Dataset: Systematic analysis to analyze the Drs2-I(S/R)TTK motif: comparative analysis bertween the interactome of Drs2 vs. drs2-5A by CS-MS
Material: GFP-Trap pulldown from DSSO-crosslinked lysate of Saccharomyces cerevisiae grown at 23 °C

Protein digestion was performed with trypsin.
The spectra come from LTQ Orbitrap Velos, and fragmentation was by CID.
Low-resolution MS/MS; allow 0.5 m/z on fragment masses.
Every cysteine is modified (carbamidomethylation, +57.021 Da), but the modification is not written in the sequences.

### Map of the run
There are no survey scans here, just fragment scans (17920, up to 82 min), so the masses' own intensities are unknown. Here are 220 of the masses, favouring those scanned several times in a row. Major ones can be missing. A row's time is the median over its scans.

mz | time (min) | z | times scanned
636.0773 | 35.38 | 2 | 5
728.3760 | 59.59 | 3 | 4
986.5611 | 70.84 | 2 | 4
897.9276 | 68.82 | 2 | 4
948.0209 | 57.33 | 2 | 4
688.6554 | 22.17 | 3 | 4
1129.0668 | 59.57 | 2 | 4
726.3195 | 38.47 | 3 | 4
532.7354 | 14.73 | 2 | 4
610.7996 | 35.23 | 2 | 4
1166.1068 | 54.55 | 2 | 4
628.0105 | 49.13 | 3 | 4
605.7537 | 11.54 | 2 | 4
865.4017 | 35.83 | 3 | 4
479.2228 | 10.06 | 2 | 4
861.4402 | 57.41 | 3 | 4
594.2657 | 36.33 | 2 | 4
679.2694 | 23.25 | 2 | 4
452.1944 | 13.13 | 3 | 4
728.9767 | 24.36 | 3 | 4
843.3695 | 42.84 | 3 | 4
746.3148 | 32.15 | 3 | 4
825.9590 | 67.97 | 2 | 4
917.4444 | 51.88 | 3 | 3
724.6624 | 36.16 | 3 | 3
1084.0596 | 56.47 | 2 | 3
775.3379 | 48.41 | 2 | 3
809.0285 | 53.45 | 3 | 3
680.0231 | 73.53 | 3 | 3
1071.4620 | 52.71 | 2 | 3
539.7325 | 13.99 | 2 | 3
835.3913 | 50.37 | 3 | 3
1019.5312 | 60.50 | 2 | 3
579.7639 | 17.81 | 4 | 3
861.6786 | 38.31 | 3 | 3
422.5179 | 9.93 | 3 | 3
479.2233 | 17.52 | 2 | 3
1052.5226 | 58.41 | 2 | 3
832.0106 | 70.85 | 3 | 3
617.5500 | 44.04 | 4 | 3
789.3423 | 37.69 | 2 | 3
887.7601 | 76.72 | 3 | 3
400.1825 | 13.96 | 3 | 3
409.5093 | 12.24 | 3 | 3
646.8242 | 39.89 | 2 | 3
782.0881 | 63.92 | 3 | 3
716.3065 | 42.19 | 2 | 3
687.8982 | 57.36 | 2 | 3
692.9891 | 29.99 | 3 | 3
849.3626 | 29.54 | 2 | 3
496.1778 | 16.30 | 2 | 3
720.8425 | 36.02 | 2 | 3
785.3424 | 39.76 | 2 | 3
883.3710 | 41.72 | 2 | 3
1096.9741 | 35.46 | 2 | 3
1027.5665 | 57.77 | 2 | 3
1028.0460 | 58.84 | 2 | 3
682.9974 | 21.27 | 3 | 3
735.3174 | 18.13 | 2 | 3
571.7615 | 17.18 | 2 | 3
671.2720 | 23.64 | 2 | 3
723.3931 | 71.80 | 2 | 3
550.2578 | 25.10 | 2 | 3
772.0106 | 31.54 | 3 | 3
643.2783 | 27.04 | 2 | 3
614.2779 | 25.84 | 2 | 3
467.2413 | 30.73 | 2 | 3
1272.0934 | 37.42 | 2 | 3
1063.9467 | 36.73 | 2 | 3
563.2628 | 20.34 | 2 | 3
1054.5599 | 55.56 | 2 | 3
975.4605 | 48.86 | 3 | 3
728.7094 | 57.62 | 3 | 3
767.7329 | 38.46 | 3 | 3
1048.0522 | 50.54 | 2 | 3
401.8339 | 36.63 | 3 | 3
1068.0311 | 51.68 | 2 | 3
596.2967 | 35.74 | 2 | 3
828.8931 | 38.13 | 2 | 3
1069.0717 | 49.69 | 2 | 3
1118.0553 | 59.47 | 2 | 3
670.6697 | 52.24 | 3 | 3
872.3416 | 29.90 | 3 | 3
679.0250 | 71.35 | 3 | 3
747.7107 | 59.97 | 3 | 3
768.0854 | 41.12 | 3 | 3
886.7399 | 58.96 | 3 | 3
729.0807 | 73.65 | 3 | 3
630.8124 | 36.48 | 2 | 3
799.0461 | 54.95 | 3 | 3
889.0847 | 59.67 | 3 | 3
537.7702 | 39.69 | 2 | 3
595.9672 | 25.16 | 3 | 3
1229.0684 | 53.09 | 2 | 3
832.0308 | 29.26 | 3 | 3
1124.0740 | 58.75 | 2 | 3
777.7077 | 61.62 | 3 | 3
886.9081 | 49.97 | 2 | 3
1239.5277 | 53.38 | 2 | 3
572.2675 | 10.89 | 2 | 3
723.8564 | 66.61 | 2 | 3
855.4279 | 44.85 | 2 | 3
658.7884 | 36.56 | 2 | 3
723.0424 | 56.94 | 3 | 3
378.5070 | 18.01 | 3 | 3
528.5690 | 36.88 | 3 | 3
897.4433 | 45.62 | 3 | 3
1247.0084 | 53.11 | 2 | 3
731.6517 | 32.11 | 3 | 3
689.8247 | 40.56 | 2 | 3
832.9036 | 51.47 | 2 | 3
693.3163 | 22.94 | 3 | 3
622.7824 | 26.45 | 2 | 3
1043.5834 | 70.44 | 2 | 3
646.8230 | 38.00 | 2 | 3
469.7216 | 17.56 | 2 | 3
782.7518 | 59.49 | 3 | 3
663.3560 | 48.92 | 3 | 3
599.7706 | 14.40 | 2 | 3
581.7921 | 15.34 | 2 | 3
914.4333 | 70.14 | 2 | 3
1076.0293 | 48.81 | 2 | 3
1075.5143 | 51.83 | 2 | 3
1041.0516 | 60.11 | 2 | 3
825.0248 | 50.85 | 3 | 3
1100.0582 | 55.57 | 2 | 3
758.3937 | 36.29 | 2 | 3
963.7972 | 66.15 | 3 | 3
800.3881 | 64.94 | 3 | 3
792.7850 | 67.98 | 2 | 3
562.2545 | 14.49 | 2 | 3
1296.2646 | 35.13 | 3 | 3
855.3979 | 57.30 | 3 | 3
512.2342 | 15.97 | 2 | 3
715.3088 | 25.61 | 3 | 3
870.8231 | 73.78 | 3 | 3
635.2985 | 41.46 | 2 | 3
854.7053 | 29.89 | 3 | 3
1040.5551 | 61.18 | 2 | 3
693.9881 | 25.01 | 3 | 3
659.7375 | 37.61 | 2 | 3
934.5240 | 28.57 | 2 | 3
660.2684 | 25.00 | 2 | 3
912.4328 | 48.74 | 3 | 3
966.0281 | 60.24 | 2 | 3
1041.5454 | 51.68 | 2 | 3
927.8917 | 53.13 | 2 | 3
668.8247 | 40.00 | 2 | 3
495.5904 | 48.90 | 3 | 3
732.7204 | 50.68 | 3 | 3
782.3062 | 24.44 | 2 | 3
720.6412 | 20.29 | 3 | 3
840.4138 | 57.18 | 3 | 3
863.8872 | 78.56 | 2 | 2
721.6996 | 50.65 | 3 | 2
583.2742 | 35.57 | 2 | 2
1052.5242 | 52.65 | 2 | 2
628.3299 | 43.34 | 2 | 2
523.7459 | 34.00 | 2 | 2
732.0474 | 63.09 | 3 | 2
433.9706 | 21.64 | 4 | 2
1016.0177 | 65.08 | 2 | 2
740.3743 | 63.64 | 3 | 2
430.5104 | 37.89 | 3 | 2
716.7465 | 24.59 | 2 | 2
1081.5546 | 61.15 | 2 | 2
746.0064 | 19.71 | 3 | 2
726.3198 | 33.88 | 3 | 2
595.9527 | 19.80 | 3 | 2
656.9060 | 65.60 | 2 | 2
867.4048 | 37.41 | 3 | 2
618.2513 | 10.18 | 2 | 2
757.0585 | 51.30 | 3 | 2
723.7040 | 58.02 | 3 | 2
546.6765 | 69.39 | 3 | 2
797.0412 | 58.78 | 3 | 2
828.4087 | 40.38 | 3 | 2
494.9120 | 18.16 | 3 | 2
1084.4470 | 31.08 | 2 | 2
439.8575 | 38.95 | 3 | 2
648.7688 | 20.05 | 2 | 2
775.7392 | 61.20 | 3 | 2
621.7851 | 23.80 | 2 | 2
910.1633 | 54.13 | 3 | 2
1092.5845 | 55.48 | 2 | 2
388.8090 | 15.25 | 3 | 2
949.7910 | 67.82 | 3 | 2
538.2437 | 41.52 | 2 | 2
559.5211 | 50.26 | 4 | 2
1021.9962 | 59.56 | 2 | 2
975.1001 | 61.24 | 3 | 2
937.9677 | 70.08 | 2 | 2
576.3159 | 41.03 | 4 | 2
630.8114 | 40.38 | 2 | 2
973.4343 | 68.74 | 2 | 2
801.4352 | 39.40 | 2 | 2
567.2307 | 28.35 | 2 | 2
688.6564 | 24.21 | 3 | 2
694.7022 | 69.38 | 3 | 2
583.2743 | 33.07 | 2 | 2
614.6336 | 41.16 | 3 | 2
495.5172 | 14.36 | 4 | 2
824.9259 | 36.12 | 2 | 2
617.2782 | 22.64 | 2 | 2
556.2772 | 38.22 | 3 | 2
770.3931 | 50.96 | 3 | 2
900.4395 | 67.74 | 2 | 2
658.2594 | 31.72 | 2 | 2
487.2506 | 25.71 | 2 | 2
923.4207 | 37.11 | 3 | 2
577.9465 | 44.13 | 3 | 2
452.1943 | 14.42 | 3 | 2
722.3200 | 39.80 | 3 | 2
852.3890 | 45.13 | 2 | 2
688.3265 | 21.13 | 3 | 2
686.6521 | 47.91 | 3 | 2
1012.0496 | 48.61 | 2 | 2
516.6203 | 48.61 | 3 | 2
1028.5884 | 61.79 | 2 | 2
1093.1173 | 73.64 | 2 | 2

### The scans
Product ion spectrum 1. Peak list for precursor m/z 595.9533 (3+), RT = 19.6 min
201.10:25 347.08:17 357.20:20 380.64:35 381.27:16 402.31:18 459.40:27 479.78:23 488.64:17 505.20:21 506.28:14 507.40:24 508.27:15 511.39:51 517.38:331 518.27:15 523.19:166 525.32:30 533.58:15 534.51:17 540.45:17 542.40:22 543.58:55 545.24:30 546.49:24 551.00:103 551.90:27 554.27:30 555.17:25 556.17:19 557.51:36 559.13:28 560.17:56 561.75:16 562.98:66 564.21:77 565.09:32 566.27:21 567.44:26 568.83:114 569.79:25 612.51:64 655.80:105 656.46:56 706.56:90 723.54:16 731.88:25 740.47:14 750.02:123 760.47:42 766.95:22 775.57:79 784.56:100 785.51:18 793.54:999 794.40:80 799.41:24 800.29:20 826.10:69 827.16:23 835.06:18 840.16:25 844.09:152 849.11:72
Candidate peptides: {"VTSSTSSSSSN[Deamidated]GSVDVRK": "95%"}
Interpreted peaks:
  201.10 b(2)
  517.38 y(4)
  518.27 y(4) isotope
  525.32 y(10)++
  545.24 b(6)-H2O
  568.83 y(11)++
  612.51 y(12)++
  655.80 y(13)++
  706.56 y(14)++
  750.02 y(15)++
  760.47 y(7)
  784.56 y(16)-H2O++
  793.54 y(16)++
  844.09 y(17)++

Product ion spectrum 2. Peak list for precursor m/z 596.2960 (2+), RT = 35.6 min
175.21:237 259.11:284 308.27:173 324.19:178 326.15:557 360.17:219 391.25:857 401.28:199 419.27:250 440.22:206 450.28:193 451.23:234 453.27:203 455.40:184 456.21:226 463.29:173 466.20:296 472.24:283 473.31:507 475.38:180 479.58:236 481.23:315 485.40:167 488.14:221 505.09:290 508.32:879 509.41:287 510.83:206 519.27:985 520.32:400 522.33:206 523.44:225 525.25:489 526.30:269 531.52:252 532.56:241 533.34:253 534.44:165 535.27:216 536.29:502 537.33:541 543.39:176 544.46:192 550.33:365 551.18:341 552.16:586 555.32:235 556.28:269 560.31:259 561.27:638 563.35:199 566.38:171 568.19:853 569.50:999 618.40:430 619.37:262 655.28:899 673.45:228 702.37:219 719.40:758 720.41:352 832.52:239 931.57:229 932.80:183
Candidate peptides: {"[Acetyl]-STELTVQSER": "99%"}
Interpreted peaks:
  175.21 y(1)
  360.17 b(3)
  391.25 y(3)
  473.31 b(4)
  481.23 y(8)++
  519.27 y(4)
  520.32 y(4) isotope
  556.28 b(5)-H2O
  618.40 y(5)
  673.45 b(6)
  702.37 y(6)-NH3
  719.40 y(6)
  720.41 y(6) isotope
  832.52 y(7)

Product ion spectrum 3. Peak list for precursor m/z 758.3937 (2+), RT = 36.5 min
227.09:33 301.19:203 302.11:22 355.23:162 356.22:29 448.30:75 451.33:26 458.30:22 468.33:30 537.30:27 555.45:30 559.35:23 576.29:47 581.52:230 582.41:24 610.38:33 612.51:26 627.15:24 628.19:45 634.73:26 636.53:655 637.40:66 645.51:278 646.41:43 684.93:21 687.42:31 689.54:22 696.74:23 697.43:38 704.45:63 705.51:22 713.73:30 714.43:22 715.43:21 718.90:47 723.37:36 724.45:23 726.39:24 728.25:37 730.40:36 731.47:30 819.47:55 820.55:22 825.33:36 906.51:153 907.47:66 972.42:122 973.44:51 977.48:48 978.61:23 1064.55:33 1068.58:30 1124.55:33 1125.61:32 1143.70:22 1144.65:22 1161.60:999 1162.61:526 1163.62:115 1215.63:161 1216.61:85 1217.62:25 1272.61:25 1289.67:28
Candidate peptides: {"IIQPSASDQQFPGK": "99%"}
Interpreted peaks:
  301.19 y(3)
  355.23 b(3)
  356.22 b(3) isotope
  448.30 y(4)
  559.35 y(5)-NH3
  576.29 y(5)
  581.52 y(11)++
  610.38 b(6)
  636.53 y(12)-H2O++
  645.51 y(12)++
  687.42 y(6)-NH3
  697.43 b(7)
  704.45 y(6)
  705.51 y(6) isotope
  819.47 y(7)
  820.55 y(7) isotope
  906.51 y(8)
  907.47 y(8) isotope
  977.48 y(9)
  978.61 y(9) isotope
  1064.55 y(10)
  1068.58 b(10)
  1161.60 y(11)
  1162.61 y(11) isotope
  1215.63 b(11)
  1216.61 b(11) isotope
  1272.61 y(12)-NH3
  1289.67 y(12)

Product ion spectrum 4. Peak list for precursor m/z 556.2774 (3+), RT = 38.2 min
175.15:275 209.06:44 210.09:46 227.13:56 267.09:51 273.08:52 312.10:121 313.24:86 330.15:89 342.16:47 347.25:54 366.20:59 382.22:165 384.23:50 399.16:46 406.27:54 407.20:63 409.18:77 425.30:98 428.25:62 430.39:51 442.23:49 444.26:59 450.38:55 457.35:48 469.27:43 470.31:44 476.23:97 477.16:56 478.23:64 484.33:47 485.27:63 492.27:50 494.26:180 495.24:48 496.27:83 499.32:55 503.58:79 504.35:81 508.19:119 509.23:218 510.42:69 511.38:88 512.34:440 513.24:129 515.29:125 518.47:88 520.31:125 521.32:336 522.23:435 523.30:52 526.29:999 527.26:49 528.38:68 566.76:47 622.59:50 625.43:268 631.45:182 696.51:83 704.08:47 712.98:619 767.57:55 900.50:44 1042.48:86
Candidate peptides: {"NKYESYDAALSLHR": "99%"}
Interpreted peaks:
  175.15 y(1)
  312.10 y(2) or b(5)++
  384.23 y(7)++
  406.27 b(3)
  425.30 y(3)
  494.26 y(4)-H2O
  495.24 y(4)-H2O isotope
  512.34 y(4)
  513.24 y(4) isotope
  518.47 y(13)+++
  566.76 y(10)++
  625.43 y(5)
  631.45 y(11)++
  696.51 y(6)
  712.98 y(12)++
  767.57 y(7)
  900.50 b(7)
  1042.48 b(9)

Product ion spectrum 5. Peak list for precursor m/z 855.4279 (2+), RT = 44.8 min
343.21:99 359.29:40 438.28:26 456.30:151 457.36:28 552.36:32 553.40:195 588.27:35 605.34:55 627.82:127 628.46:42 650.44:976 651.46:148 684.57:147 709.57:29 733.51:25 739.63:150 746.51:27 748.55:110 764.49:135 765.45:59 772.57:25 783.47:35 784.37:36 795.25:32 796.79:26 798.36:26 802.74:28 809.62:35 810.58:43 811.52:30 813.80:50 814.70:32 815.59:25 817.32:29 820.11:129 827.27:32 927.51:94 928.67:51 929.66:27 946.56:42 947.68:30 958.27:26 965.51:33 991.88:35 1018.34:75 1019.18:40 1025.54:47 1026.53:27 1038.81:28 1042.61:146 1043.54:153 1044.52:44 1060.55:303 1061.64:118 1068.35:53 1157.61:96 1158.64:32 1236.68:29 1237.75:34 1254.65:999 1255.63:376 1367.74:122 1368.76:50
Candidate peptides: {"TLQLPDDYNPPPPSR": "99%"}
Interpreted peaks:
  343.21 b(3)
  359.29 y(3)
  456.30 y(4) or b(4)
  553.40 y(5) or b(5)
  627.82 y(11)++
  650.44 y(6)
  684.57 y(12)++
  739.63 y(13)-H2O++
  746.51 y(7)-H2O
  748.55 y(13)++
  764.49 y(7)
  783.47 b(7)
  927.51 y(8)
  928.67 y(8) isotope
  946.56 b(8)
  947.68 b(8) isotope
  1025.54 y(9)-NH3
  1026.53 y(9)-NH3 isotope
  1042.61 y(9)
  1043.54 b(9)-NH3
  1044.52 b(9)-NH3 isotope
  1060.55 b(9)
  1061.64 b(9) isotope
  1157.61 y(10) or b(10)
  1254.65 y(11)
  1255.63 y(11) isotope
  1367.74 y(12)
  1368.76 y(12) isotope

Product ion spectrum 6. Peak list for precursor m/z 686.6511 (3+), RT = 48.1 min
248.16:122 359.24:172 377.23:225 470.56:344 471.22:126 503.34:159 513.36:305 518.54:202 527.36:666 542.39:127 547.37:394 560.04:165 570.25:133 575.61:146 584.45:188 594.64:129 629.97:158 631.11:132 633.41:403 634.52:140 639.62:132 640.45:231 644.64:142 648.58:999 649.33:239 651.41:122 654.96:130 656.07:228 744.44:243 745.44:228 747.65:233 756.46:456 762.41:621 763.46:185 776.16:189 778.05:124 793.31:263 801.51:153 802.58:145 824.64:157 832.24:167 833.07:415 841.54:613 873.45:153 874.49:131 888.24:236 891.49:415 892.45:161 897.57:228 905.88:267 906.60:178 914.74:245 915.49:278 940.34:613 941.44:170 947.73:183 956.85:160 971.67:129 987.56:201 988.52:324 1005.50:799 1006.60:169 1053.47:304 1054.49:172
Candidate peptides: {"GHFQYCFLNENTGIETK": "99%"}
Interpreted peaks:
  248.16 y(2)
  359.24 y(3)-H2O
  377.23 y(3)
  503.34 y(9)++
  527.36 b(8)++
  547.37 y(5)
  560.04 y(10)++
  584.45 b(9)++
  633.41 y(11)++
  648.58 y(6) or b(10)++
  744.44 y(7)-H2O
  756.46 b(12)++
  762.41 y(7)
  763.46 y(7) isotope
  793.31 b(6)
  841.54 b(14)++
  891.49 y(8)
  892.45 y(8) isotope
  905.88 b(15)++
  940.34 b(7)
  941.44 b(7) isotope
  1005.50 y(9)
  1006.60 y(9) isotope
  1053.47 b(8)
  1054.49 b(8) isotope

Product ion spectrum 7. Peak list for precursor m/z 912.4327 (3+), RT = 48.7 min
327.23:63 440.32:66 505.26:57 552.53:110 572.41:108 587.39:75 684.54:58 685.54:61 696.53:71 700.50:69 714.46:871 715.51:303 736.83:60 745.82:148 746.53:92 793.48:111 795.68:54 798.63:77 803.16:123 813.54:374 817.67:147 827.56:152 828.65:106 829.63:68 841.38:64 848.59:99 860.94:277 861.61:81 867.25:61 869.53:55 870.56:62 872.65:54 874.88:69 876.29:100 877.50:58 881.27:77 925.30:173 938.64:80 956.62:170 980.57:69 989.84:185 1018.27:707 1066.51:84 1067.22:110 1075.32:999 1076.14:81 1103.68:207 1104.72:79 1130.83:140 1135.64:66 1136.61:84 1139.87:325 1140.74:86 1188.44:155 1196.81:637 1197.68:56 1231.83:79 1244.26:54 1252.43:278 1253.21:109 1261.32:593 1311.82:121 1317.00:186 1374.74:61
Candidate peptides: {"LTENENGEQSCELQFEIPNDIKK": "99%"}
Interpreted peaks:
  440.32 b(4)-H2O
  552.53 y(9)++
  587.39 b(5)
  714.46 y(6)
  715.51 y(6) isotope
  817.67 y(13)++
  827.56 y(7)
  841.38 y(21)+++
  860.94 y(14)++
  874.88 y(22)+++
  925.30 y(15)++
  938.64 y(8)-H2O
  956.62 y(8)
  980.57 y(16)-H2O++
  989.84 y(16)++
  1018.27 y(17)++
  1075.32 y(18)++
  1103.68 y(9)
  1104.72 y(9) isotope
  1130.83 y(19)-H2O++
  1139.87 y(19)++
  1196.81 y(20)++
  1231.83 y(10)
  1261.32 y(21)++
  1311.82 y(22)++

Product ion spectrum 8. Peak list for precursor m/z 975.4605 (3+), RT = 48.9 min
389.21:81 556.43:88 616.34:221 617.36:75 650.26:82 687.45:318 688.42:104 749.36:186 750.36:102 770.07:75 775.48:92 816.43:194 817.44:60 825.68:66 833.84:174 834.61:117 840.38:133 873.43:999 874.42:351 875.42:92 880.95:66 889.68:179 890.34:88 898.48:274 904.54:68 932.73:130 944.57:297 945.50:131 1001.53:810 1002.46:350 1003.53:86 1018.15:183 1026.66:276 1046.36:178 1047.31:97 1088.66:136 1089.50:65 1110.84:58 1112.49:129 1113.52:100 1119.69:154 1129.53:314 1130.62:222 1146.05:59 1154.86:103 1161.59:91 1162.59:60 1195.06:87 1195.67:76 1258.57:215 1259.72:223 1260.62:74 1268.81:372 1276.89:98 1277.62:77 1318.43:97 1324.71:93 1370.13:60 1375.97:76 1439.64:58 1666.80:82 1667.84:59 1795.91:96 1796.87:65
Candidate peptides: {"VSADYGRPSLDYDNLEQGAGEANIVDR": "99%"}
Interpreted peaks:
  389.21 y(3)
  616.34 y(5)
  617.36 y(5) isotope
  687.45 y(6)
  688.42 y(6) isotope
  749.36 b(7)
  750.36 b(7) isotope
  816.43 y(7)
  817.44 y(7) isotope
  833.84 b(15)++
  873.43 y(8)
  874.42 y(8) isotope
  898.48 b(16)++
  944.57 y(9)
  945.50 y(9) isotope
  1001.53 y(10)
  1002.46 y(10) isotope
  1026.66 b(19)++
  1088.66 y(20)++
  1112.49 y(11)-NH3
  1113.52 y(11)-NH3 isotope
  1119.69 b(21)++
  1129.53 y(11)
  1130.62 y(11) isotope
  1146.05 b(22)-H2O++
  1154.86 b(22)++
  1161.59 b(11)
  1162.59 b(11) isotope
  1195.06 y(22)++
  1258.57 y(12)
  1259.72 b(24)-H2O++
  1268.81 b(24)++
  1276.89 y(23)++
  1318.43 b(25)++
  1324.71 b(12)
  1370.13 y(25)++
  1375.97 b(26)++
  1439.64 b(13)
  1666.80 b(15)
  1667.84 b(15) isotope
  1795.91 b(16)
  1796.87 b(16) isotope

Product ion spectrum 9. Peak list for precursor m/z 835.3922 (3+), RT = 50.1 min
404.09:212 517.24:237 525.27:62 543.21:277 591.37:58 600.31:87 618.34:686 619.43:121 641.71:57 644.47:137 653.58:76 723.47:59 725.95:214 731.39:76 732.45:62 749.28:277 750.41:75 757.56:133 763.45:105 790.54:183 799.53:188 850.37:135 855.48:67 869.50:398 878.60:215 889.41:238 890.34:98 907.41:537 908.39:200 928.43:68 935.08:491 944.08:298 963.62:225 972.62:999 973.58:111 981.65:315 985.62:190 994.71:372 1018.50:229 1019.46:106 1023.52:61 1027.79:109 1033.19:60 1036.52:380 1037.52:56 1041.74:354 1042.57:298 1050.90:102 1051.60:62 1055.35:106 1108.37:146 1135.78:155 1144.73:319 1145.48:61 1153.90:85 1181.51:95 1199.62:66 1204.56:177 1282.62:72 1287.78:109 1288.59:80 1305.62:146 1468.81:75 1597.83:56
Candidate peptides: {"VVSEQPNSSLYTYEGTMTLNDR": "99%"}
Interpreted peaks:
  404.09 y(3)
  517.24 y(4)
  525.27 b(5)-H2O
  543.21 b(5)
  600.31 y(5)-H2O or y(10)++
  618.34 y(5)
  619.43 y(5) isotope
  641.71 y(11)-H2O++
  644.47 b(12)-H2O++
  653.58 b(12)++
  723.47 y(12)-H2O++
  725.95 b(13)-H2O++
  731.39 y(6)-H2O
  749.28 y(6)
  750.41 y(6) isotope
  790.54 b(14)-H2O++
  799.53 b(14)++
  850.37 y(7)
  869.50 b(16)-H2O++
  878.60 b(16)++
  889.41 y(8)-H2O
  890.34 y(8)-H2O isotope
  907.41 y(8)
  908.39 y(8) isotope
  928.43 b(9)
  935.08 b(17)-H2O++
  944.08 b(17)++
  972.62 y(17)-H2O++
  981.65 y(17)++
  985.62 b(18)-H2O++
  994.71 b(18)++
  1018.50 y(9)-H2O
  1019.46 y(9)-H2O isotope
  1023.52 b(10)-H2O
  1036.52 y(9)
  1037.52 y(9) isotope
  1041.74 b(10) or b(19)-H2O++
  1050.90 b(19)++
  1108.37 b(20)++
  1144.73 y(20)-H2O++
  1153.90 y(20)++
  1181.51 y(10)-H2O
  1199.62 y(10)
  1204.56 b(11)
  1282.62 y(11)-H2O
  1305.62 b(12)
  1468.81 b(13)
  1597.83 b(14)

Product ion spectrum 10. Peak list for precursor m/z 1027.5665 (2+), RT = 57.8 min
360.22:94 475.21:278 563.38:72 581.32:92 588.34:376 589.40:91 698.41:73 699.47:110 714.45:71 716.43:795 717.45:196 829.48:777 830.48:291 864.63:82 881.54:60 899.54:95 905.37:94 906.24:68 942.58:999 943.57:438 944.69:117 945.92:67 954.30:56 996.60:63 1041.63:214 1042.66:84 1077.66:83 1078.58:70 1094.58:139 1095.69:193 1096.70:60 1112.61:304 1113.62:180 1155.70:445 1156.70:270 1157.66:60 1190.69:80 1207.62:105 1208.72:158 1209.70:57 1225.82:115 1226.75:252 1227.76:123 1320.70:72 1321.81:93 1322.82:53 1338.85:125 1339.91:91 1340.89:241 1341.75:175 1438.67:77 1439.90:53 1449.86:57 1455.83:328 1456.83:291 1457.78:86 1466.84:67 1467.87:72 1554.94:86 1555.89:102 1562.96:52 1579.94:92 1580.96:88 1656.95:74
Candidate peptides: {"ILTATVDNANVLLQIDNAR": "99%"}
Interpreted peaks:
  360.22 y(3)
  475.21 y(4)
  581.32 b(6)-H2O
  588.34 y(5)
  589.40 y(5) isotope
  698.41 y(6)-H2O
  699.47 y(6)-NH3
  714.45 b(7)
  716.43 y(6)
  717.45 y(6) isotope
  829.48 y(7)
  830.48 y(7) isotope
  881.54 b(9)-H2O
  899.54 b(9)
  942.58 y(8)
  943.57 y(8) isotope
  996.60 b(10)-NH3
  1041.63 y(9)
  1042.66 y(9) isotope
  1094.58 b(11)-H2O
  1095.69 b(11)-NH3
  1096.70 b(11)-NH3 isotope
  1112.61 b(11)
  1113.62 b(11) isotope
  1155.70 y(10)
  1156.70 y(10) isotope
  1207.62 b(12)-H2O
  1208.72 b(12)-NH3 or y(11)-H2O
  1225.82 b(12)
  1226.75 y(11)
  1227.76 y(11) isotope
  1320.70 b(13)-H2O
  1321.81 b(13)-NH3
  1338.85 b(13)
  1339.91 b(13) isotope
  1340.89 y(12)
  1341.75 y(12) isotope
  1449.86 b(14)-NH3
  1455.83 y(13)
  1456.83 y(13) isotope
  1466.84 b(14)
  1467.87 b(14) isotope
  1554.94 y(14)
  1555.89 y(14) isotope
  1562.96 b(15)-NH3
  1579.94 b(15)
  1580.96 b(15) isotope

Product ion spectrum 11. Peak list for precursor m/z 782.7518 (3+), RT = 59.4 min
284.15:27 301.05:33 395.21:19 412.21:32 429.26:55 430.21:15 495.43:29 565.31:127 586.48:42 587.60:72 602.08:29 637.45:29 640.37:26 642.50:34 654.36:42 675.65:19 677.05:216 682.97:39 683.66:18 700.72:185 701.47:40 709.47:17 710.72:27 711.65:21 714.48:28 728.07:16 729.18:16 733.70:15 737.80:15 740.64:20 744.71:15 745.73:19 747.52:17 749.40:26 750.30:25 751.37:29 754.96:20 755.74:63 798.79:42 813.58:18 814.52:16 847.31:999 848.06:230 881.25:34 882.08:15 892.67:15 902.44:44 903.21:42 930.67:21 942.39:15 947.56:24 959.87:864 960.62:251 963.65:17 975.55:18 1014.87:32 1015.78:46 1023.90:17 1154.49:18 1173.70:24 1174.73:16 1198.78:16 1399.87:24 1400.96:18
Candidate peptides: {"WNQPQPPVPEPIAHLFPPGPK": "99%"}
Interpreted peaks:
  412.21 b(3)-NH3
  429.26 b(3)
  430.21 b(3) isotope
  495.43 y(5)
  565.31 y(16)+++
  637.45 b(5)-NH3
  642.50 y(6)
  654.36 b(5)
  677.05 y(19)-H2O+++
  700.72 y(13)++
  751.37 b(6)
  798.79 y(15)++
  847.31 y(16)++
  947.56 b(8)
  959.87 y(18)++
  1399.87 y(13)
  1400.96 y(13) isotope

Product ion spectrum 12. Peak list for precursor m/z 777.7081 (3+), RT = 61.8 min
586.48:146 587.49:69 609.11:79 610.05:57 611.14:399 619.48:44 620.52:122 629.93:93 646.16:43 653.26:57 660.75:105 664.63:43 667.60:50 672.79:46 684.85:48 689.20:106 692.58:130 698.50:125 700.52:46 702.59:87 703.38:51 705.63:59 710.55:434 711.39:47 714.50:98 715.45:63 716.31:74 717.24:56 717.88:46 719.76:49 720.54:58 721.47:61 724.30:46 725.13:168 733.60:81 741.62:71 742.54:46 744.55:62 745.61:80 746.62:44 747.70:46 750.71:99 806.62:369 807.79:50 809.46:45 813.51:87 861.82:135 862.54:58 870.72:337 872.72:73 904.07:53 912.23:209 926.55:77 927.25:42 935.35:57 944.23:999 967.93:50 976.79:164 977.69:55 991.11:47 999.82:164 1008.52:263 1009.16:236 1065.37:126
Candidate peptides: {"SDLEM[Oxidation]QYETLQEELM[Oxidation]ALKK": "99%"}
Interpreted peaks:
  629.93 y(15)+++
  660.75 y(11)++
  710.55 y(17)+++
  725.13 y(12)++
  733.60 b(12)-H2O++
  806.62 y(13)++
  870.72 y(14)++
  944.23 y(15)++
  1008.52 y(16)++
  1065.37 y(17)++

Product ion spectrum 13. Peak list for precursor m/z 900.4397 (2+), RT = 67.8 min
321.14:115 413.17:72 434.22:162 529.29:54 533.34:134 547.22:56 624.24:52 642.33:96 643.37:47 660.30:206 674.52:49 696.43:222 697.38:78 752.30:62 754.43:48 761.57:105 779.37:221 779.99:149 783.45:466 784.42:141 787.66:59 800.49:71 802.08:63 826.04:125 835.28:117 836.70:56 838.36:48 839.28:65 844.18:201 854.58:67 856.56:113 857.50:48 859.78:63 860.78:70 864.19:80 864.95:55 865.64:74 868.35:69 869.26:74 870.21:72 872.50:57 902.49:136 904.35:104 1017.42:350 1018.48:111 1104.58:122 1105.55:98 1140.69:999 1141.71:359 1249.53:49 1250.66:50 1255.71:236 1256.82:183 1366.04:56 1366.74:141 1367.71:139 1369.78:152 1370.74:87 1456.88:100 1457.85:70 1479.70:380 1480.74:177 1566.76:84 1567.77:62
Candidate peptides: {"[Acetyl]-AETSNDPFLSYVLSSK": "99%"}
Interpreted peaks:
  321.14 y(3)
  413.17 b(4)-H2O
  434.22 y(4)
  533.34 y(5)
  642.33 b(6)-H2O
  660.30 b(6)
  696.43 y(6)
  697.38 y(6) isotope
  779.37 y(14)++
  783.45 y(7)
  784.42 y(7) isotope
  844.18 y(15)++
  904.35 b(8)
  1017.42 b(9)
  1018.48 b(9) isotope
  1104.58 b(10)
  1105.55 b(10) isotope
  1140.69 y(10)
  1141.71 y(10) isotope
  1249.53 b(11)-H2O
  1250.66 b(11)-NH3
  1255.71 y(11)
  1256.82 y(11) isotope
  1366.74 b(12)
  1367.71 b(12) isotope
  1369.78 y(12)
  1370.74 y(12) isotope
  1456.88 y(13)
  1457.85 y(13) isotope
  1479.70 b(13)
  1480.74 b(13) isotope
  1566.76 b(14)
  1567.77 b(14) isotope

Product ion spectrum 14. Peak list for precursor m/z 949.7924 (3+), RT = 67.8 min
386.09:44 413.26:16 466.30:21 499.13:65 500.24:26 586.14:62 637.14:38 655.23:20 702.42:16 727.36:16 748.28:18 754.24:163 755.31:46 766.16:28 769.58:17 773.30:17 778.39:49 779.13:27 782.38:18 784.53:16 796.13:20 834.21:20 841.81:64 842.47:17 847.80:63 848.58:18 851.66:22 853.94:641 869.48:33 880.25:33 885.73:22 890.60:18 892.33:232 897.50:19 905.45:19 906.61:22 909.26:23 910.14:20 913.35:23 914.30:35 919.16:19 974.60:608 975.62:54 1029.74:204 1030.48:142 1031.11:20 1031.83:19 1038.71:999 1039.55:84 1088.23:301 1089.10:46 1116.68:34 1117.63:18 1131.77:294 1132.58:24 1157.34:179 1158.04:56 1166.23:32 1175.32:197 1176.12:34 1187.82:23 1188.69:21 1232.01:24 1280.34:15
Candidate peptides: {"[Acetyl]-MDPLSSVQPASYVGFDTITNQIEHR": "90%"}
Interpreted peaks:
  386.09 b(3)
  499.13 b(4)
  500.24 b(4) isotope
  586.14 b(5)
  754.24 b(7)-H2O
  755.31 b(7)-H2O isotope
  778.39 y(6)-H2O
  853.94 y(23)+++
  892.33 y(24)+++
  974.60 y(17)++
  1029.74 y(18)-H2O++ or y(18)-NH3++
  1038.71 y(18)++
  1088.23 y(19)++
  1131.77 y(20)++
  1175.32 y(21)++

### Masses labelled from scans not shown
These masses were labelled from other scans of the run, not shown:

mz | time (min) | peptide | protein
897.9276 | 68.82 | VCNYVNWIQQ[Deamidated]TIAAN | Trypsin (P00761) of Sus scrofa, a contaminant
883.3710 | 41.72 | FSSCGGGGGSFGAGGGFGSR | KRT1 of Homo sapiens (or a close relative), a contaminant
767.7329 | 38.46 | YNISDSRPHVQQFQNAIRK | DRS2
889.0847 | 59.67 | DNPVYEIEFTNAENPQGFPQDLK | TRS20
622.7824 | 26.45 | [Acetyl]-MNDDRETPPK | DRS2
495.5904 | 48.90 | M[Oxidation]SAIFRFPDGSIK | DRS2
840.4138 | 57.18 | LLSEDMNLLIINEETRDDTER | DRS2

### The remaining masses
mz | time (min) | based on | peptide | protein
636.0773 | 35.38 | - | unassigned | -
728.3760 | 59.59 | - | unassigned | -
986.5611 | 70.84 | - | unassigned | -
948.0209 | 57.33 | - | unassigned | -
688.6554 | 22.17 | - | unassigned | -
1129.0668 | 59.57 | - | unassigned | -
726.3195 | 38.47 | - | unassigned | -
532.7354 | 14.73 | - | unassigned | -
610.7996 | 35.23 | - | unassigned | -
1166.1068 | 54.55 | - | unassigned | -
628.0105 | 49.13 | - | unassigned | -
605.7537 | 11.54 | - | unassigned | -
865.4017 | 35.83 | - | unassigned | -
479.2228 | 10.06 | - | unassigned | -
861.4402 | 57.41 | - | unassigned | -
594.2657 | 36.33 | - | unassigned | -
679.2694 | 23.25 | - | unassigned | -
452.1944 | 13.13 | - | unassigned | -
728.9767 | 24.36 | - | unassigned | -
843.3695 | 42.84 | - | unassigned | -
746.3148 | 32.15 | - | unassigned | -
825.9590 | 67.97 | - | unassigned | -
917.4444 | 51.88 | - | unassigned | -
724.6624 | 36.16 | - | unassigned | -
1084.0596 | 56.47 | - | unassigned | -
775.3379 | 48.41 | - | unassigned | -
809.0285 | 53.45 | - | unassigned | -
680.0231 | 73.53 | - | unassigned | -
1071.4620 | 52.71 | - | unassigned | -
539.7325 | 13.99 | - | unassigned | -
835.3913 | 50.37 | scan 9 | VVSEQPNSSLYTYEGTMTLNDR | DRS2
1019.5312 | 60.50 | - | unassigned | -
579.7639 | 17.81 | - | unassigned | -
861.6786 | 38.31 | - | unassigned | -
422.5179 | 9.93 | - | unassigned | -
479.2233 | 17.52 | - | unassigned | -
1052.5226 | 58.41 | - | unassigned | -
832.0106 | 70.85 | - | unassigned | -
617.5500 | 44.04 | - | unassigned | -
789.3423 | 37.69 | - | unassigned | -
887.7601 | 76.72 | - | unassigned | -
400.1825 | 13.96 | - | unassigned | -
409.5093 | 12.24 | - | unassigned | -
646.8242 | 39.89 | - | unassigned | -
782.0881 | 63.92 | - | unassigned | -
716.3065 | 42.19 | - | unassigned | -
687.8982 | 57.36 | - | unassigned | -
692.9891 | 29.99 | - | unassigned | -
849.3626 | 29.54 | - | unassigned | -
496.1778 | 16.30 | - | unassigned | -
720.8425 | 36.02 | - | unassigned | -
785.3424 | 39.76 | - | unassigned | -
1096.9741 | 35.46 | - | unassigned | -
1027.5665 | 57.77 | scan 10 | ILTATVDNANVLLQIDNAR | KRT14 of Homo sapiens (or a close relative), a contaminant
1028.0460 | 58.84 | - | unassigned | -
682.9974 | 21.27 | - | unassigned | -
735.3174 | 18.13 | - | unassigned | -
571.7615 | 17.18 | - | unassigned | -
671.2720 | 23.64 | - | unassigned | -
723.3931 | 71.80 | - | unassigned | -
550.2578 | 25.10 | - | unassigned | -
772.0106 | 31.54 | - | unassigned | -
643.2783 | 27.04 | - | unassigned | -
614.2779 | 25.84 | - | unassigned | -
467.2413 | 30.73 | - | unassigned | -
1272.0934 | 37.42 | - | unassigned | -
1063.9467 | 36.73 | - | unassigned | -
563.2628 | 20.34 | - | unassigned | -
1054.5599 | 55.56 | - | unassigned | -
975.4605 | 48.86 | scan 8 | VSADYGRPSLDYDNLEQGAGEANIVDR | DNF1
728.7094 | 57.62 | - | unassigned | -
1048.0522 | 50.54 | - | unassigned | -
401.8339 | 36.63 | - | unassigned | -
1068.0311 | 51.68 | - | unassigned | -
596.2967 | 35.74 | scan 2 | [Acetyl]-STELTVQSER | RPS11A
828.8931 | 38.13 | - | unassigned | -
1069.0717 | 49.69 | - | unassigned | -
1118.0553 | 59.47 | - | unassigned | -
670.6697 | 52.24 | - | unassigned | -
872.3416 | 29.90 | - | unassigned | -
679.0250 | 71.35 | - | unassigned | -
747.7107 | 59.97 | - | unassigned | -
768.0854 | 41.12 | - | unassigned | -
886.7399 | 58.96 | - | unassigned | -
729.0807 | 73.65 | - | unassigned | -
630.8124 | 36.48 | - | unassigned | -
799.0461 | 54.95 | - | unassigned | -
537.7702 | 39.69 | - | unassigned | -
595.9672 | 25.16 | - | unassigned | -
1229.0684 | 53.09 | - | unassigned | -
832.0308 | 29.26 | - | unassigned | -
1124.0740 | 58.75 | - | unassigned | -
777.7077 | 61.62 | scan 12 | SDLEM[Oxidation]QYETLQEELM[Oxidation]ALKK | KRT9 of Homo sapiens (or a close relative), a contaminant
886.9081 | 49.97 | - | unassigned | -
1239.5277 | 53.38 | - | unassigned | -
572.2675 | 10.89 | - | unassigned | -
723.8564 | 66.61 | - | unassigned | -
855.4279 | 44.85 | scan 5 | TLQLPDDYNPPPPSR | RCY1
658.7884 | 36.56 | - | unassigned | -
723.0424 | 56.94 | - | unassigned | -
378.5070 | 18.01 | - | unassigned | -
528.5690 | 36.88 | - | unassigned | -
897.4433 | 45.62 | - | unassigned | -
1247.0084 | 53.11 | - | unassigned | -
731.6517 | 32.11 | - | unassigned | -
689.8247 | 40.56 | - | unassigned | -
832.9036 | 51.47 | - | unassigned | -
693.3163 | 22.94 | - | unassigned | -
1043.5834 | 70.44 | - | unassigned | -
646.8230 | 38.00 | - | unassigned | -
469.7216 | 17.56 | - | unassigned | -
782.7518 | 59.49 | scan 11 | WNQPQPPVPEPIAHLFPPGPK | SPF1
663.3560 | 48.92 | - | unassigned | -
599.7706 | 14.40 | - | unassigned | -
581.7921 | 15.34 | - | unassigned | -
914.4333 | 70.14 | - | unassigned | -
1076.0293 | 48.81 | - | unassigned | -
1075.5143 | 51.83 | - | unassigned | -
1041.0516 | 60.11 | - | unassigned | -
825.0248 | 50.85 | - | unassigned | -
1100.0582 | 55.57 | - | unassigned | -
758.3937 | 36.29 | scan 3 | IIQPSASDQQFPGK | TRS31
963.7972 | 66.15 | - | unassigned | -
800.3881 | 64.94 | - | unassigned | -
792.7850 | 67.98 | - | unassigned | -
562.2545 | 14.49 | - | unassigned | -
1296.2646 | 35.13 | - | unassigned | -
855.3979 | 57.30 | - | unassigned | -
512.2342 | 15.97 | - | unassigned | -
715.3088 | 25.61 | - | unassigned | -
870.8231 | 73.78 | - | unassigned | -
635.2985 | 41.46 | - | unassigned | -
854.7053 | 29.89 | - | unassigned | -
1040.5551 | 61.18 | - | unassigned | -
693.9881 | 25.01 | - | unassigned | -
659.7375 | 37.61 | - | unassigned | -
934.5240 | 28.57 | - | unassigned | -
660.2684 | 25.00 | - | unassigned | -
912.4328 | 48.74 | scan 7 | LTENENGEQSCELQFEIPNDIKK | CDC50
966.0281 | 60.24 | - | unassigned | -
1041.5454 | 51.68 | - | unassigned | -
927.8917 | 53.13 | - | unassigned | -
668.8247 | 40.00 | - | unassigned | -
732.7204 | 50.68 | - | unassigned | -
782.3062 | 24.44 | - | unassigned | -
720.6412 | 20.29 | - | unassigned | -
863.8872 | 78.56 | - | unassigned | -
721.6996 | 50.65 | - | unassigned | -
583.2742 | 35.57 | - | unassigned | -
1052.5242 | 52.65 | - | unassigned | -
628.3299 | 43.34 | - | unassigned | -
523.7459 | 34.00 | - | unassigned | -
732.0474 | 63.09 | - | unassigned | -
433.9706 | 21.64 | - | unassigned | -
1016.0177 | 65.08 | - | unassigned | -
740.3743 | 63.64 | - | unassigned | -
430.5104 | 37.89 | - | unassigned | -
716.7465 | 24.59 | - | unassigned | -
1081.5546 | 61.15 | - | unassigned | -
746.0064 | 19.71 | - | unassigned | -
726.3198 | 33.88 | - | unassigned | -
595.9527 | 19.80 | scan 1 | VTSSTSSSSSN[Deamidated]GSVDVRK | PEP8
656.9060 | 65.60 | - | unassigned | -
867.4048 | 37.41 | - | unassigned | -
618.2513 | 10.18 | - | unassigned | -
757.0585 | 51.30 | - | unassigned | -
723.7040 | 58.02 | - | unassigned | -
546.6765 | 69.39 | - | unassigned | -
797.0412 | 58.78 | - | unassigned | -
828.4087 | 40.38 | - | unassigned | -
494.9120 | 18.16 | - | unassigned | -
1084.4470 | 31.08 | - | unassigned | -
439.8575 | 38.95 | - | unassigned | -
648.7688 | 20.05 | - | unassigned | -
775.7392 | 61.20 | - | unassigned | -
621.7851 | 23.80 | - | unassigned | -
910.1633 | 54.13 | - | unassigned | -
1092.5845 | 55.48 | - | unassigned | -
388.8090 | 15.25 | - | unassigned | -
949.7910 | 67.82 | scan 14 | [Acetyl]-MDPLSSVQPASYVGFDTITNQIEHR | CDC10
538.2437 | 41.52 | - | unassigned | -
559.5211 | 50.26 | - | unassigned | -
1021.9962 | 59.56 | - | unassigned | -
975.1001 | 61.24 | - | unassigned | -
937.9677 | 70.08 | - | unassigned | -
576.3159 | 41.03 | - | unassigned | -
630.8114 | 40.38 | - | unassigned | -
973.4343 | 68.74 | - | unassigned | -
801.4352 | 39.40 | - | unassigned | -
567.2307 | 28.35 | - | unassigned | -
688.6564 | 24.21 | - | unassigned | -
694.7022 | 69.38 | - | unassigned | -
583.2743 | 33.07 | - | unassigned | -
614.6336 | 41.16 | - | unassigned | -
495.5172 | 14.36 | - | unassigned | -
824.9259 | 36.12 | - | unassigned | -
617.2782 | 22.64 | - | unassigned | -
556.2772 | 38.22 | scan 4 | NKYESYDAALSLHR | FAS2
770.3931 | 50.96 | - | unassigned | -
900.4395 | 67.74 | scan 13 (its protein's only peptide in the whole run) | [Acetyl]-AETSNDPFLSYVLSSK | USE1 (rests on one peptide)
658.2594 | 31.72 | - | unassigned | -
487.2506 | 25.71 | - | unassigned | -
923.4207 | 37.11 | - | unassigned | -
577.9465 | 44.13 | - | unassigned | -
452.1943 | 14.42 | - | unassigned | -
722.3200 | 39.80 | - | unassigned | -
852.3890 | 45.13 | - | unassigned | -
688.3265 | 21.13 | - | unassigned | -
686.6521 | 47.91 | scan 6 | GHFQYCFLNENTGIETK | EMP24
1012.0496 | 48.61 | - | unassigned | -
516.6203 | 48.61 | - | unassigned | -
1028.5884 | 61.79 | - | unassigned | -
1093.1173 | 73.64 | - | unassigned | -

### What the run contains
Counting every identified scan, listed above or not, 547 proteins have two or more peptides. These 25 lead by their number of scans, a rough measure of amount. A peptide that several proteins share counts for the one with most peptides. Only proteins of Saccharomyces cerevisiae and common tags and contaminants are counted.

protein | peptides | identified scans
Phospholipid-transporting ATPase DRS2 (DRS2, P39524) | 66 | 164
Keratin, type II cytoskeletal 1 (KRT1, P04264, Homo sapiens), a common contaminant | 47 | 85
Keratin, type I cytoskeletal 10 (KRT10, P13645, Homo sapiens), a common contaminant | 31 | 67
1,3-beta-glucan synthase component FKS1 (FKS1, P38631) | 49 | 66
Pyruvate kinase 1 (CDC19, P00549) | 39 | 65
Glyceraldehyde-3-phosphate dehydrogenase 2 (TDH2, P00358) | 25 | 59
Trypsin (P00761, Sus scrofa), a common contaminant | 11 | 58
Elongation factor 1-alpha (TEF1, P02994) | 24 | 50
Ribosome-associated molecular chaperone SSB2 (SSB2, P40150) | 36 | 48
Keratin, type II cytoskeletal 2 epidermal (KRT2, P35908, Homo sapiens), a common contaminant | 30 | 48
Keratin, type I cytoskeletal 9 (KRT9, P35527, Homo sapiens), a common contaminant | 24 | 48
Keratin, type I cytoskeletal 14 (KRT14, P02533, Homo sapiens), a common contaminant | 28 | 45
Heat shock protein SSA2 (SSA2, P10592) | 29 | 42
V-type proton ATPase subunit B (VMA2, P16140) | 29 | 41
Multifunctional protein URA2 (URA2, P07259) | 33 | 37
Plasma membrane ATPase 1 (PMA1, P05030) | 26 | 37
Elongation factor 2 (EFT1, P32324) | 29 | 36
S-adenosylmethionine synthase 2 (SAM2, P19358) | 24 | 36
Elongation factor 3A (YEF3, P16521) | 23 | 35
Keratin, type II cytoskeletal 6A (KRT6A, P02538, Homo sapiens), a common contaminant | 25 | 32
Phospholipid-transporting ATPase DNF1 (DNF1, P32660) | 23 | 32
Enolase 2 (ENO2, P00925) | 17 | 32
Chitin synthase 1 (CHS1, P08004) | 22 | 30
Recyclin-1 (RCY1, P39531) | 21 | 30
Nuclear localization sequence-binding protein (NSR1, P27476) | 17 | 29